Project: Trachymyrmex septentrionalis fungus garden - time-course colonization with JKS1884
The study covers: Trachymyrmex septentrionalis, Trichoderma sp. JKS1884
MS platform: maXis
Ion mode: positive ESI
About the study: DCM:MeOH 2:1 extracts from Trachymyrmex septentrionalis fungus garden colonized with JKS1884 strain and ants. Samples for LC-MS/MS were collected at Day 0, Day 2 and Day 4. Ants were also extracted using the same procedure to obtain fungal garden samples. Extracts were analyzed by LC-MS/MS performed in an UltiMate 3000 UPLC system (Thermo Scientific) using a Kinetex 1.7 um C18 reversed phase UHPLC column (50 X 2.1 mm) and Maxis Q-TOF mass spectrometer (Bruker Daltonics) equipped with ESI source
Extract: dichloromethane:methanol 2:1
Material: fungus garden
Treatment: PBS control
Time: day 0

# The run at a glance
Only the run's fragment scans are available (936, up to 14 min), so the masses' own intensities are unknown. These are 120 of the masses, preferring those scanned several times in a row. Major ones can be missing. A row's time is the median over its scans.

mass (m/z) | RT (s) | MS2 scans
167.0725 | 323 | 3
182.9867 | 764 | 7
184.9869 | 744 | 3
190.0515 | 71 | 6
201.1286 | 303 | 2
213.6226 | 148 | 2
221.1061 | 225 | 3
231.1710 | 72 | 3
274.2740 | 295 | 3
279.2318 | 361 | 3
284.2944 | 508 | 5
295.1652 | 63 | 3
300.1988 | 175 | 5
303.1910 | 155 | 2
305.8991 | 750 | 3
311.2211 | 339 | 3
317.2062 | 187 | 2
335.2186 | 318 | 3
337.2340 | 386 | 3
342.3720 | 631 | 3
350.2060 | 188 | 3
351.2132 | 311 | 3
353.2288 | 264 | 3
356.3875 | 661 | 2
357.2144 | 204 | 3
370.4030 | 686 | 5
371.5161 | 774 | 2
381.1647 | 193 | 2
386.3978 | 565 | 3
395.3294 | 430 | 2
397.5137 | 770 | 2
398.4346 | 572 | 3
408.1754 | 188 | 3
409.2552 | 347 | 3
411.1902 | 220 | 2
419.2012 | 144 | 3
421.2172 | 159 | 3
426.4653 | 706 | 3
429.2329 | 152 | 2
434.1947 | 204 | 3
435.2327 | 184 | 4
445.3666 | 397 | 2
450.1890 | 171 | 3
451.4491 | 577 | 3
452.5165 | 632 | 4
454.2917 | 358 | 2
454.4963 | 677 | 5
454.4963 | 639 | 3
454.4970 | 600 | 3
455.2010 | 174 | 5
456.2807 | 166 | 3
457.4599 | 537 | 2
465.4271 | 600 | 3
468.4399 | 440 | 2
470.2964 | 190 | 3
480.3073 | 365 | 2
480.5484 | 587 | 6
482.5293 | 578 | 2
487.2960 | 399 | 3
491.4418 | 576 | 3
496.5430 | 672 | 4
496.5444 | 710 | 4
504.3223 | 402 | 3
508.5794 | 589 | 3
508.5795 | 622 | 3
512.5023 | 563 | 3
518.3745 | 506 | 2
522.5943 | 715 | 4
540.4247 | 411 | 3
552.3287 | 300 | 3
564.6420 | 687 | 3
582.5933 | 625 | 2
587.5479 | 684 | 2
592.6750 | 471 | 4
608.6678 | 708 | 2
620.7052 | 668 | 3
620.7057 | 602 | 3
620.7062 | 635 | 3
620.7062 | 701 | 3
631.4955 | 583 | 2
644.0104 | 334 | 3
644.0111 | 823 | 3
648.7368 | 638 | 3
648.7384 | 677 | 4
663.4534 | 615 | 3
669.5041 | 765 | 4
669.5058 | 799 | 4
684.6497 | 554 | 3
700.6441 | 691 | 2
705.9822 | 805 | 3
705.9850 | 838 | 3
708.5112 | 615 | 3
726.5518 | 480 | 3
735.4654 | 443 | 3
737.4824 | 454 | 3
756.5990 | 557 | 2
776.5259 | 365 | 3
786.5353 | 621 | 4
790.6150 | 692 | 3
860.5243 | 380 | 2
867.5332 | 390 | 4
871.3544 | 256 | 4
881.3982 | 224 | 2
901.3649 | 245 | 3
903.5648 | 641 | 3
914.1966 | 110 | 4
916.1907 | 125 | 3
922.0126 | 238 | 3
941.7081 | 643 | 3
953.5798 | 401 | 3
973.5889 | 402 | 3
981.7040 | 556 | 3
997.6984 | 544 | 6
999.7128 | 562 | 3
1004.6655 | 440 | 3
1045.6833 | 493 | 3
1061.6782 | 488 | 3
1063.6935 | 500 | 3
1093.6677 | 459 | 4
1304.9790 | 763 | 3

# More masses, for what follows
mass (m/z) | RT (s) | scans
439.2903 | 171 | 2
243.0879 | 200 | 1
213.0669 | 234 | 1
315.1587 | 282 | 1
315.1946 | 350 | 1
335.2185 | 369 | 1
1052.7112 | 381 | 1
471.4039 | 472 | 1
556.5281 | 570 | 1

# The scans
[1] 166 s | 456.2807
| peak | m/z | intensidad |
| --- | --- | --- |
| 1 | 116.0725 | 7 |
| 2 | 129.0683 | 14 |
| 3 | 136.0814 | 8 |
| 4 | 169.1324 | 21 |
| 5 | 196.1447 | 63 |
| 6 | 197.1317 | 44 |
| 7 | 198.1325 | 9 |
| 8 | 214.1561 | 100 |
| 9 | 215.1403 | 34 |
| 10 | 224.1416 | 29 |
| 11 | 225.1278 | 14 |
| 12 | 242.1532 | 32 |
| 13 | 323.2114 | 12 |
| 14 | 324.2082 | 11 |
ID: Tentatively Gln-Leu-Val-Pro, CC(C)CC(NC(=O)C(N)CCC(N)=O)C(=O)NC(C(=O)N1CCCC1C(=O)O)C(C)C or a related isomer (C21H37N5O6, [M+H]+). Estimated probability 0.51.
Annotated peaks:
  196.1447 = C10H18N3O+
  214.1561 = C10H20N3O2+
  215.1403 = C10H19N2O3+
  224.1416 = C11H18N3O2+
  225.1278 = C16H17O+
  324.2082 = C20H26N3O+
Ranked candidates for C21H37N5O6 [M+H]+:
  Gln-Leu-Val-Pro, CC(C)CC(NC(=O)C(N)CCC(N)=O)C(=O)NC(C(=O)N1CCCC1C(=O)O)C(C)C, p=0.23
  CCC(C)C(NC(=O)C(N)CCC(N)=O)C(=O)NC(C(=O)N1CCCC1C(=O)O)C(C)C (in silico), p=0.06
  something else, p=0.71

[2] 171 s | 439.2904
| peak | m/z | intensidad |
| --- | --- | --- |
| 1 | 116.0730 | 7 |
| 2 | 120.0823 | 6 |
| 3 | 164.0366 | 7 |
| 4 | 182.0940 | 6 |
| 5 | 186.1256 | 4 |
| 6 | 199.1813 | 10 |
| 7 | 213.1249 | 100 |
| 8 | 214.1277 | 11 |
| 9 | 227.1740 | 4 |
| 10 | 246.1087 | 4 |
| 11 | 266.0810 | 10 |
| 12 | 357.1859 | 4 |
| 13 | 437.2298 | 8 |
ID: Tentatively CCC(C)C(N)C(=O)NC(CC(C)C)C(=O)N1CCCC1C(=O)N1CCCC1C(=O)O or a related isomer (C22H38N4O5, [M+H]+). Estimated probability 0.50.
Annotated peaks:
  120.0823 = C8H10N+
  182.0940 = C8H12N3O2+
  199.1813 = C11H23N2O+
  213.1249 = C10H17N2O3+
  246.1087 = C9H16N3O5+
Ranked candidates for C22H38N4O5 [M+H]+:
  CCC(C)C(N)C(=O)NC(CC(C)C)C(=O)N1CCCC1C(=O)N1CCCC1C(=O)O, p=0.15
  CCC(C)C(NC(=O)C(N)CC(C)C)C(=O)N1CCCC1C(=O)N1CCCC1C(=O)O (in silico), p=0.06
  CC(C)CC(N)C(=O)NC(CC(C)C)C(=O)N1CCCC1C(=O)N1CCCC1C(=O)O (in silico), p=0.05
  CCC(C)C(N)C(=O)NC(C(=O)N1CCCC1C(=O)N1CCCC1C(=O)O)C(C)CC (in silico), p=0.04
  something else, p=0.70

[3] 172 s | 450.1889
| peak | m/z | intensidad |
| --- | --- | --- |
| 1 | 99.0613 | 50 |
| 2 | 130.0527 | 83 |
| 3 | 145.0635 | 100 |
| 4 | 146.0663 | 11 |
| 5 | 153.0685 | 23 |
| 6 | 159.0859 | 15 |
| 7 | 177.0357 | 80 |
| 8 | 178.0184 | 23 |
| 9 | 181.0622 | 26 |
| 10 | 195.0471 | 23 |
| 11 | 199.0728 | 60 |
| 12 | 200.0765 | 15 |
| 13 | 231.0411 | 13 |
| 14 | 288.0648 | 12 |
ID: Ion C18H32N3O8S+, likely [M+H]+ of C18H31N3O8S; structure open. Estimated probability 0.98.
Annotated peaks:
  130.0527 = C8H6N2+•
  145.0635 = C8H7N3+•
  177.0357 = C8H7N3S+•
  178.0184 = C5H8NO4S+
  181.0622 = C8H9N2O3+
  199.0728 = C8H11N2O4+
  231.0411 = C11H7N2O4+
  288.0648 = C10H14N3O5S+

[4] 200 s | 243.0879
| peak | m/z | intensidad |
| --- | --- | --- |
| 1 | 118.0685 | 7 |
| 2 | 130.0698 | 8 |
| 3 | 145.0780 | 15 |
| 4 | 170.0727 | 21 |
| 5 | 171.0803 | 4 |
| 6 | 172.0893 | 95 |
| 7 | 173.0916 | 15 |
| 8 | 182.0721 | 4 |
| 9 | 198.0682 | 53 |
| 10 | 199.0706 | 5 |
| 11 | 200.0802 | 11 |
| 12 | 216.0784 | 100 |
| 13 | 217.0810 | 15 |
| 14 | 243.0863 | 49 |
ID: [M+H]+, C12H10N4O2, c1(=O)[nH]c(=O)c2nc3cc(C)c(C)cc3nc2[nH]1, lumichrome [level 2].
Annotated peaks:
  170.0727 = C10H8N3+
  182.0721 = C11H8N3+
  198.0682 = C11H8N3O+
  216.0784 = C11H10N3O2+
  243.0863 = C12H11N4O2+ (precursor)

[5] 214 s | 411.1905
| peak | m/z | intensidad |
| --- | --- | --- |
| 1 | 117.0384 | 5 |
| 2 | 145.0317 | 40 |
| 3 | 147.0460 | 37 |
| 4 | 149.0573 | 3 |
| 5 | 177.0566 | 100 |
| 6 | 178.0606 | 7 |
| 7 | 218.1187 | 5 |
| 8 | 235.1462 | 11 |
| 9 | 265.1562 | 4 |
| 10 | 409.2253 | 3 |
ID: [M+H]+ of C23H26N2O5, probably COc1cc(C=CC(=O)NCCCCNC(=O)C=Cc2ccc(O)cc2)ccc1O. Estimated probability 0.78.
Annotated peaks:
  177.0566 = C10H9O3+ feruloyl acylium
  218.1187 = C13H16NO2+ from *CCCCNC(=O)C=Cc1ccc(O)cc1
  235.1462 = C13H19N2O2+ from *NCCCCNC(=O)C=Cc1ccc(O)cc1
  265.1562 = C14H21N2O3+
Ranked candidates for C23H26N2O5 [M+H]+:
  COc1cc(C=CC(=O)NCCCCNC(=O)C=Cc2ccc(O)cc2)ccc1O, p=0.78
  something else, p=0.22

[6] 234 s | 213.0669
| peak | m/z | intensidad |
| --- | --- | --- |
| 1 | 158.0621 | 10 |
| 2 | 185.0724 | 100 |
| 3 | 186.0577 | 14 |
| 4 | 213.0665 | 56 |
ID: Neutral formula C12H8N2O2 ([M+H]+); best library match 2-Amino-3H-phenoxazin-3-one, SMILES Nc1cc2nc3ccccc3oc-2cc1=O.
Annotated peaks:
  185.0724 = C11H9N2O+
  213.0665 = C12H9N2O2+ (precursor)

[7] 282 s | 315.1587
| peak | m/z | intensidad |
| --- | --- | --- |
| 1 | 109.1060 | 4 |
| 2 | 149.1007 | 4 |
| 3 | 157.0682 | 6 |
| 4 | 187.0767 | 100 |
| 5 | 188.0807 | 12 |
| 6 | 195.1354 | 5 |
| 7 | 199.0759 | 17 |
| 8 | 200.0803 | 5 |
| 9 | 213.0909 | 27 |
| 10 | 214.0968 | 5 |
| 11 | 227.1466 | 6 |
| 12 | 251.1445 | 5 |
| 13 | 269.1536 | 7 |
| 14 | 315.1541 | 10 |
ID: Tentatively CC(=O)c1ccc2c(c1)C(=O)CC1C(C)(C(=O)O)CCCC21C (C19H22O4, [M+H]+). Estimated probability 0.58. Likely class: Prenol lipids.
Annotated peaks:
  187.0767 = C12H11O2+
  199.0759 = C13H11O2+
  213.0909 = C14H13O2+
  251.1445 = C18H19O+
  269.1536 = C18H21O2+
Ranked candidates for C19H22O4 [M+H]+:
  CC(=O)c1ccc2c(c1)C(=O)CC1C(C)(C(=O)O)CCCC21C, p=0.58
  something else, p=0.42

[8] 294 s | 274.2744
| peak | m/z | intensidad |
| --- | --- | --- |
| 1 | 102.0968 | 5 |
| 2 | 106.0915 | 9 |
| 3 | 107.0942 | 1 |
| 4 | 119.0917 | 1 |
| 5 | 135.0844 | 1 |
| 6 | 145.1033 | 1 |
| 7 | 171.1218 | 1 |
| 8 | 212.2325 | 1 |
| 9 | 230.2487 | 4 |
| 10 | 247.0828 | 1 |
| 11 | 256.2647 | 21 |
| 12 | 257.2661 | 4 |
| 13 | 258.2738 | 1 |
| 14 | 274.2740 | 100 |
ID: Ion C16H36NO2+, likely [M+H]+ of C16H35NO2; structure open. Estimated probability 0.85.
Annotated peaks:
  230.2487 = C14H32NO+
  256.2647 = C16H34NO+
  274.2740 = C16H36NO2+ (precursor)
Ranked candidates:
  Lauryldiethanolamine, CCCCCCCCCCCCN(CCO)CCO as [M+H]+, p=0.10
  Palmitic acid, CCCCCCCCCCCCCCCC(=O)O as [M+NH4]+, p=0.09
  something else, p=0.81

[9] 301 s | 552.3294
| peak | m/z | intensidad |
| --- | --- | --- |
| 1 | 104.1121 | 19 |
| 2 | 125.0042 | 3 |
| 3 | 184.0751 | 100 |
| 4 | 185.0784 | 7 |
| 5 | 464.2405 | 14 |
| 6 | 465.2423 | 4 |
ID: Ion C26H51NO9P+, likely [M+H]+ of C26H50NO9P; structure open. Estimated probability 0.98.
Annotated peaks:
  184.0751 = C5H15NO4P+
  464.2405 = C21H39NO8P+

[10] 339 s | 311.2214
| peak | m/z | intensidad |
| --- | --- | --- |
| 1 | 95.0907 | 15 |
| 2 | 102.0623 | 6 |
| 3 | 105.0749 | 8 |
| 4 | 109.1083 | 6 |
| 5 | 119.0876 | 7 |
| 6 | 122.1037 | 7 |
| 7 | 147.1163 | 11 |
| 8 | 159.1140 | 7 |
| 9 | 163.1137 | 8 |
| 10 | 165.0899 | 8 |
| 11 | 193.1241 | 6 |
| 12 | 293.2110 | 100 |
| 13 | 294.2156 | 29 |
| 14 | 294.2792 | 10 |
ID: Ion C18H31O4+, likely [M+H]+ of C18H30O4; structure open. Estimated probability 0.84.
Annotated peaks:
  163.1137 = C11H15O+
  193.1241 = C12H17O2+
  293.2110 = C18H29O3+

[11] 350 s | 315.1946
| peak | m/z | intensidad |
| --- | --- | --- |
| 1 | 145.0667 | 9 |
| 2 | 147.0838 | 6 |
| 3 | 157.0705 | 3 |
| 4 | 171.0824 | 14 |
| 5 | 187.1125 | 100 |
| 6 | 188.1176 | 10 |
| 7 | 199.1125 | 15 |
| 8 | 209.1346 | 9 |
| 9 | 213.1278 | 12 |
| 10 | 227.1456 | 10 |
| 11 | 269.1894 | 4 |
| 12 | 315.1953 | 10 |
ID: Putatively 1,4a-dimethyl-9-oxo-7-propan-2-yl-3,4,10,10a-tetrahydro-2H-phenanthrene-1-carboxylic acid (C20H26O3, [M+H]+): CC(C)c1ccc2c(c1)C(=O)CC1C(C)(C(=O)O)CCCC21C.
Annotated peaks:
  171.0824 = C12H11O+
  187.1125 = C13H15O+
  199.1125 = C14H15O+
  209.1346 = C16H17+
  213.1278 = C15H17O+
  227.1456 = C16H19O+
  315.1953 = C20H27O3+ (precursor)

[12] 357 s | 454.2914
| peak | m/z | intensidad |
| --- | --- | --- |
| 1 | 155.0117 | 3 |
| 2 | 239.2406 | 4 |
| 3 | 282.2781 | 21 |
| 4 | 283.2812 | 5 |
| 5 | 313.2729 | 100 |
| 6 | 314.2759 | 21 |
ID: lysophosphatidylethanolamine; LPE 16:0; C21H44NO7P; [M+H]+.

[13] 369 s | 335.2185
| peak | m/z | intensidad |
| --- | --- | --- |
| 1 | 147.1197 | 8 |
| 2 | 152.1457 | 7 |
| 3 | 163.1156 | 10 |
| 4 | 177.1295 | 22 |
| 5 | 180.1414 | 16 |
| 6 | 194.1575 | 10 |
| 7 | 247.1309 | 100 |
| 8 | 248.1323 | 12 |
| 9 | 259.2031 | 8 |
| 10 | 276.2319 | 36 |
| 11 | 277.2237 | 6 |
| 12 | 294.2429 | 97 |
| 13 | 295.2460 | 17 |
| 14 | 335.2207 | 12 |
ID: A weak lead: FA 18:2;O2, C18H32O4, [M+Na]+.

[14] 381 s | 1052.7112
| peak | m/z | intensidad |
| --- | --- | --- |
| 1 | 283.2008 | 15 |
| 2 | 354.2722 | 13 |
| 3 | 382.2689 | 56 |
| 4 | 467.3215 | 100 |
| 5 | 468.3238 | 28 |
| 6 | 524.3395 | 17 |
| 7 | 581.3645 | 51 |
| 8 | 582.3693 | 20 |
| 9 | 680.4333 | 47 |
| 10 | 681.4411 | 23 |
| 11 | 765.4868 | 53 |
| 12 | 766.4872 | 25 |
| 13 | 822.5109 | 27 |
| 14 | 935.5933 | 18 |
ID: Tentatively CCCCCCCC(=O)NC(C)(CC)C(=O)NCC(=O)NC(C(=O)NC(C)(C)C(=O)NCC(=O)NCC(=O)NC(C(=O)NC(C)(C)C(=O)NCC(=O)NC(C(=O)NC(CO)CC(C)C)C(C)CC)C(C)C)C(C)C or a related isomer (C51H93N11O12, [M+H]+). Estimated probability 0.52.
Annotated peaks:
  935.5933 = C45H79N10O11+
Ranked candidates for C51H93N11O12 [M+H]+:
  CCCCCCCC(=O)NC(C)(CC)C(=O)NCC(=O)NC(C(=O)NC(C)(C)C(=O)NCC(=O)NCC(=O)NC(C(=O)NC(C)(C)C(=O)NCC(=O)NC(C(=O)NC(CO)CC(C)C)C(C)CC)C(C)C)C(C)C, p=0.31
  Hypocrin NPDG G, CCCCCCCC(=O)NC(C)(C)C(=O)NCC(=O)NC(CC(C)C)C(=O)NC(C)(C)C(=O)NCC(=O)NCC(=O)NC(C(=O)NC(C)(C)C(=O)NCC(=O)NC(C(=O)NC(CO)CC(C)C)C(C)CC)C(C)C, p=0.04
  something else, p=0.65

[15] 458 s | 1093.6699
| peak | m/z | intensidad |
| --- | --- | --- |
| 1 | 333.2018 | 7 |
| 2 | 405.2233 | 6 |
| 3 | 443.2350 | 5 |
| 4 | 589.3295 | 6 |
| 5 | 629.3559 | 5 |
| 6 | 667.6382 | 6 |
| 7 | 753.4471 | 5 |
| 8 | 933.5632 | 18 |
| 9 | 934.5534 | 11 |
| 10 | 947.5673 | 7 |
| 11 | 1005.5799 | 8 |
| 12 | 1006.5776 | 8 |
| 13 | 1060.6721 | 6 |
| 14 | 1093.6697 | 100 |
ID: A weak lead: PI 52:10, C61H99O13P, [M+Na]+. This ion alone may not settle the call. Estimated probability 0.53.
Annotated peaks:
  933.5632 = C53H83NaO10P+
  934.5534 = C49H84NaO13P+•
  1093.6697 = C61H99NaO13P+ (precursor)

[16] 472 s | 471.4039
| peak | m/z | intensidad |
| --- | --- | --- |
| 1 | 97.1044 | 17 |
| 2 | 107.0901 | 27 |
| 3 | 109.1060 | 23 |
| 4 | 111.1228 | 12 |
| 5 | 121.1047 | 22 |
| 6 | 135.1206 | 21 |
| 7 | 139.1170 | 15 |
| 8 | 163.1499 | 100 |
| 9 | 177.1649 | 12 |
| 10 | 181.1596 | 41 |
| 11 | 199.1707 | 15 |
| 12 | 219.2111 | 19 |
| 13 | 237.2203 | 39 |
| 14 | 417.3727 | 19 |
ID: Tentatively 14-(14-hydroxytetradecanoyloxy)tetradecanoic acid, O=C(O)CCCCCCCCCCCCCOC(=O)CCCCCCCCCCCCCO or a related isomer (C28H54O5, [M+H]+). Estimated probability 0.50.
Annotated peaks:
  163.1499 = C12H19+
  177.1649 = C13H21+
  181.1596 = C12H21O+
  199.1707 = C12H23O2+
  219.2111 = C16H27+
  417.3727 = C28H49O2+

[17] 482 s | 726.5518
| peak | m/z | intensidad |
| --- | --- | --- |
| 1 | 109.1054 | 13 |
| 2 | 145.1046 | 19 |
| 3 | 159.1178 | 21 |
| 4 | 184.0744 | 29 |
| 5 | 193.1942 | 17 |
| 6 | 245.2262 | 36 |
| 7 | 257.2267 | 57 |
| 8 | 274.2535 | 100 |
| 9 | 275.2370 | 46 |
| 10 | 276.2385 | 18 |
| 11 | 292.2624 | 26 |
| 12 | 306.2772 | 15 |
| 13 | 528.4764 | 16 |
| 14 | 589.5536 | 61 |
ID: Likely the lipid HexCer 35:3;O3 (C41H75NO9, [M+H]+). Estimated probability 0.80.
Annotated peaks:
  159.1178 = C12H15+
  245.2262 = C18H29+
  257.2267 = C19H29+
  274.2535 = C19H32N+
  275.2370 = C19H31O+

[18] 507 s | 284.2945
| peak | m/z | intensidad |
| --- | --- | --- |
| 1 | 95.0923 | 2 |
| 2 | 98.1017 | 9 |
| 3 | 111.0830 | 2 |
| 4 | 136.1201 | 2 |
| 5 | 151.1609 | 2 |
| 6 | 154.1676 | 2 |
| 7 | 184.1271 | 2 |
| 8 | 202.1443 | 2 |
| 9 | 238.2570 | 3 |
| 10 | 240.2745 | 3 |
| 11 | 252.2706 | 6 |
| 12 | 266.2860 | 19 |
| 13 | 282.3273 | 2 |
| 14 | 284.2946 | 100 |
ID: Ion C18H38NO+, likely [M+H]+ of C18H37NO; structure open. Estimated probability 0.88.
Annotated peaks:
  252.2706 = C17H34N+
  266.2860 = C18H36N+
  284.2946 = C18H38NO+ (precursor)

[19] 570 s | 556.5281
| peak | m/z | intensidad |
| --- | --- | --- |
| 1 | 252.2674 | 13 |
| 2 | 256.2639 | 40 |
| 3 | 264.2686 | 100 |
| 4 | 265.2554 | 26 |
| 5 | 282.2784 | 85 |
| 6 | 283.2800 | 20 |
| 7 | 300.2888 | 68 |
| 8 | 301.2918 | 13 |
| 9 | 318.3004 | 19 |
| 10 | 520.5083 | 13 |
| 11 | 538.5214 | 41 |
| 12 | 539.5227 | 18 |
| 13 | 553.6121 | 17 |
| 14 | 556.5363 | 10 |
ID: Likely the lipid Cer 34:0;O3 (C34H69NO4, [M+H]+). Estimated probability 0.78.
Annotated peaks:
  256.2639 = C16H34NO+
  264.2686 = C18H34N+
  265.2554 = C18H33O+
  318.3004 = C18H40NO3+
  520.5083 = C34H66NO2+
  538.5214 = C34H68NO3+
  556.5363 = C34H70NO4+ (precursor)

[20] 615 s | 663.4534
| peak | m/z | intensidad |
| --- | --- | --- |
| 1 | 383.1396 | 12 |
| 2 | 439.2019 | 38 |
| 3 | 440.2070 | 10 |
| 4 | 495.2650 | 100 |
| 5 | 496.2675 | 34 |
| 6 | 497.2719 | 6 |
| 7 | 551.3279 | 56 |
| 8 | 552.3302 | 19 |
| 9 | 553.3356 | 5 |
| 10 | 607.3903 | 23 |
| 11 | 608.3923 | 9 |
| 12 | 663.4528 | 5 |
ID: Putatively Tris(2,4-di-tert-butylphenyl)phosphate (C42H63O4P, [M+H]+): CC(C)(C)c1ccc(OP(=O)(Oc2ccc(C(C)(C)C)cc2C(C)(C)C)Oc2ccc(C(C)(C)C)cc2C(C)(C)C)c(C(C)(C)C)c1.
Annotated peaks:
  551.3279 = C34H48O4P+
  607.3903 = C38H56O4P+
  663.4528 = C42H64O4P+ (precursor)

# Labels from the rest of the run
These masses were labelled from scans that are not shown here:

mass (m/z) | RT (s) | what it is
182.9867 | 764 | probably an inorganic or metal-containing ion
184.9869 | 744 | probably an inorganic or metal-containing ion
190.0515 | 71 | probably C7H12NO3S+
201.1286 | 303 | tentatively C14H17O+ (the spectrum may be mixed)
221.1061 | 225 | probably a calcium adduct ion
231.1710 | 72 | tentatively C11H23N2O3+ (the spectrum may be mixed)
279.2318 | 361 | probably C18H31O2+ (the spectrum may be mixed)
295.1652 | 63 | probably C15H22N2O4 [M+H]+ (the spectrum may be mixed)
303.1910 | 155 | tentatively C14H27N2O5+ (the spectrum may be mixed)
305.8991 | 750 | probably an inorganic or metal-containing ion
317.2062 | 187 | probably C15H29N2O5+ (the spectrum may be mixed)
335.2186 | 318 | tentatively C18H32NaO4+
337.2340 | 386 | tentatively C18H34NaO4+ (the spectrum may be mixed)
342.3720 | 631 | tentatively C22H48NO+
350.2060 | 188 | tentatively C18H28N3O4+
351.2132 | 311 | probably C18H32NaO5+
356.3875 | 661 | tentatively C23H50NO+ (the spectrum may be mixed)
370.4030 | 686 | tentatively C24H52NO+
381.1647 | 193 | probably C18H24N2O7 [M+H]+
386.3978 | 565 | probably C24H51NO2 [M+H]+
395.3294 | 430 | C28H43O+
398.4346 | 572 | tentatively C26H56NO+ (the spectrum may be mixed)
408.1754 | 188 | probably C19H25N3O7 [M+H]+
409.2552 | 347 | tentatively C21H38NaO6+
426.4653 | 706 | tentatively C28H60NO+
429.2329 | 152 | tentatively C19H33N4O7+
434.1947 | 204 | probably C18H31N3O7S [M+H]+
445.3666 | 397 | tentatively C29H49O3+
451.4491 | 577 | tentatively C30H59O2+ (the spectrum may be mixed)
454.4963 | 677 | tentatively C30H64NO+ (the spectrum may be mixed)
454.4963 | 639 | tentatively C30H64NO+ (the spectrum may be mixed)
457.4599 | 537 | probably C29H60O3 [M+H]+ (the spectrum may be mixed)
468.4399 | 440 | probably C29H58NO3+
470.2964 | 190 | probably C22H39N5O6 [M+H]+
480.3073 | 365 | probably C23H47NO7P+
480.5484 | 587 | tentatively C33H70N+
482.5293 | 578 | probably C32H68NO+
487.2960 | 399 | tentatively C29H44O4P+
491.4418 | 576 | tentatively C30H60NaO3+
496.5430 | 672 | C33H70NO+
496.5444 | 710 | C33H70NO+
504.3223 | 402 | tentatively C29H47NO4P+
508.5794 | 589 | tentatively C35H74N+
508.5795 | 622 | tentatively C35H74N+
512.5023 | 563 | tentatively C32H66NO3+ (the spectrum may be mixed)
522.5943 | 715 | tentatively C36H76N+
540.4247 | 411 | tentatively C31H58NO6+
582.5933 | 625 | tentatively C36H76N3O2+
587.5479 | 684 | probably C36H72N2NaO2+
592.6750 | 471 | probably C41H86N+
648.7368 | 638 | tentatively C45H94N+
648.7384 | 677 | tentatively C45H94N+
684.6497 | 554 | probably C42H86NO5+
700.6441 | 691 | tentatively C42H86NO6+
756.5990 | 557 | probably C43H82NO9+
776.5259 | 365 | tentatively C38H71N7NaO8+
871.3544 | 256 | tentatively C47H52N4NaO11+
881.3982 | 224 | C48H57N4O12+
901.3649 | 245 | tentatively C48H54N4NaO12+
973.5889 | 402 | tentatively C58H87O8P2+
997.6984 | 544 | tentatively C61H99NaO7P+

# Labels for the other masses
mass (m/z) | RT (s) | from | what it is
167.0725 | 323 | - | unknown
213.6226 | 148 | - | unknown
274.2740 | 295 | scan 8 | probably C16H35NO2 [M+H]+
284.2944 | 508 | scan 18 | probably C18H37NO [M+H]+
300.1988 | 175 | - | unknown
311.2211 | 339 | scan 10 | probably C18H30O4 [M+H]+
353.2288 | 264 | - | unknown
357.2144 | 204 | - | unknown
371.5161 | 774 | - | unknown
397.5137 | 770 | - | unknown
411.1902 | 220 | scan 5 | likely COc1cc(C=CC(=O)NCCCCNC(=O)C=Cc2ccc(O)cc2)ccc1O, C23H26N2O5 [M+H]+
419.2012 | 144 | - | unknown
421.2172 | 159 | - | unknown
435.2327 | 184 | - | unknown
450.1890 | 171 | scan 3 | probably C18H31N3O8S [M+H]+
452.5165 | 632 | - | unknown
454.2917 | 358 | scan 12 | LPE 16:0, C21H44NO7P [M+H]+
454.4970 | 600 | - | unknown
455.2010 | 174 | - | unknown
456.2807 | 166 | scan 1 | tentatively Gln-Leu-Val-Pro or an isomer, C21H37N5O6 [M+H]+
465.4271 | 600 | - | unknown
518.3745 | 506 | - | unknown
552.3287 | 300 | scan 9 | probably C26H50NO9P [M+H]+
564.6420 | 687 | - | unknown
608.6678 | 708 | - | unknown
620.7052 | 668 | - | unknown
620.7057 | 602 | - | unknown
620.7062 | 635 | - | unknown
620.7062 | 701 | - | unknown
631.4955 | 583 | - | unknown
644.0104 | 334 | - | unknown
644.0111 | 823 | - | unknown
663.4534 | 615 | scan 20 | putatively Tris(2,4-di-tert-butylphenyl)phosphate, C42H63O4P [M+H]+, usually a lab contaminant
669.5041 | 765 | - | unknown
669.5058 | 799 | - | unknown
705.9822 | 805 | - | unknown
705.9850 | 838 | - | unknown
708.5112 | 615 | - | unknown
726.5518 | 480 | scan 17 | likely HexCer 35:3;O3, C41H75NO9 [M+H]+
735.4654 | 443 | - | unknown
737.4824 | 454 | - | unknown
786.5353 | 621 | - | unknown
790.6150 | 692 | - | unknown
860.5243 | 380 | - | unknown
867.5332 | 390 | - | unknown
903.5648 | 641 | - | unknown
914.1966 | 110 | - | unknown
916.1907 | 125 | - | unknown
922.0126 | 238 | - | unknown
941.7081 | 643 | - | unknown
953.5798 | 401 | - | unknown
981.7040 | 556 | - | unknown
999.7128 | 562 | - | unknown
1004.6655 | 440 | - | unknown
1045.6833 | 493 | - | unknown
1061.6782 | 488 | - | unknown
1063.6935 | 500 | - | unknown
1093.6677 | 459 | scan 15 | tentatively PI 52:10, C61H99O13P [M+Na]+
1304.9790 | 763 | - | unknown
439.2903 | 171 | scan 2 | tentatively CCC(C)C(N)C(=O)NC(CC(C)C)C(=O)N1CCCC1C(=O)N1CCCC1C(=O)O or an isomer, C22H38N4O5 [M+H]+
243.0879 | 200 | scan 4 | putatively lumichrome, C12H10N4O2 [M+H]+
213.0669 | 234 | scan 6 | putatively 2-Amino-3H-phenoxazin-3-one, C12H8N2O2 [M+H]+
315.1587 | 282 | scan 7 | tentatively CC(=O)c1ccc2c(c1)C(=O)CC1C(C)(C(=O)O)CCCC21C, C19H22O4 [M+H]+
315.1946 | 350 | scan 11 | putatively 1,4a-dimethyl-9-oxo-7-propan-2-yl-3,4,10,10a-tetrahydro-2H-phenanthrene-1-carboxylic acid, C20H26O3 [M+H]+
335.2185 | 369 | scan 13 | tentatively FA 18:2;O2, C18H32O4 [M+Na]+
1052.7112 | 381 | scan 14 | tentatively CCCCCCCC(=O)NC(C)(CC)C(=O)NCC(=O)NC(C(=O)NC(C)(C)C(=O)NCC(=O)NCC(=O)NC(C(=O)NC(C)(C)C(=O)NCC(=O)NC(C(=O)NC(CO)CC(C)C)C(C)CC)C(C)C)C(C)C or an isomer, C51H93N11O12 [M+H]+
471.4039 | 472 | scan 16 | tentatively 14-(14-hydroxytetradecanoyloxy)tetradecanoic acid or an isomer, C28H54O5 [M+H]+
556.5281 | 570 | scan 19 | likely Cer 34:0;O3, C34H69NO4 [M+H]+

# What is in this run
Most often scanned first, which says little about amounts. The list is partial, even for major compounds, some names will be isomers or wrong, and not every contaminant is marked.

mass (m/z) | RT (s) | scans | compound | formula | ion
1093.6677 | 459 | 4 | tentatively PI 52:10 | C61H99O13P | [M+Na]+
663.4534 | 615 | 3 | putatively Tris(2,4-di-tert-butylphenyl)phosphate, usually a lab contaminant | C42H63O4P | [M+H]+
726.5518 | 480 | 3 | likely HexCer 35:3;O3 | C41H75NO9 | [M+H]+
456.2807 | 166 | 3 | tentatively Gln-Leu-Val-Pro or an isomer | C21H37N5O6 | [M+H]+
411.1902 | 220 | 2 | likely COc1cc(C=CC(=O)NCCCCNC(=O)C=Cc2ccc(O)cc2)ccc1O | C23H26N2O5 | [M+H]+
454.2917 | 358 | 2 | LPE 16:0 | C21H44NO7P | [M+H]+
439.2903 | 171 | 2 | tentatively CCC(C)C(N)C(=O)NC(CC(C)C)C(=O)N1CCCC1C(=O)N1CCCC1C(=O)O or an isomer | C22H38N4O5 | [M+H]+
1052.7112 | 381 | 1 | tentatively CCCCCCCC(=O)NC(C)(CC)C(=O)NCC(=O)NC(C(=O)NC(C)(C)C(=O)NCC(=O)NCC(=O)NC(C(=O)NC(C)(C)C(=O)NCC(=O)NC(C(=O)NC(CO)CC(C)C)C(C)CC)C(C)C)C(C)C or an isomer | C51H93N11O12 | [M+H]+
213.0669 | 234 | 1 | putatively 2-Amino-3H-phenoxazin-3-one | C12H8N2O2 | [M+H]+
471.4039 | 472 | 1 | tentatively 14-(14-hydroxytetradecanoyloxy)tetradecanoic acid or an isomer | C28H54O5 | [M+H]+
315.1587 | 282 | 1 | tentatively CC(=O)c1ccc2c(c1)C(=O)CC1C(C)(C(=O)O)CCCC21C | C19H22O4 | [M+H]+
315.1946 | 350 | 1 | putatively 1,4a-dimethyl-9-oxo-7-propan-2-yl-3,4,10,10a-tetrahydro-2H-phenanthrene-1-carboxylic acid | C20H26O3 | [M+H]+
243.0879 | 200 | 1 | putatively lumichrome | C12H10N4O2 | [M+H]+
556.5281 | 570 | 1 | likely Cer 34:0;O3 | C34H69NO4 | [M+H]+
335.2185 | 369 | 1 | tentatively FA 18:2;O2 | C18H32O4 | [M+Na]+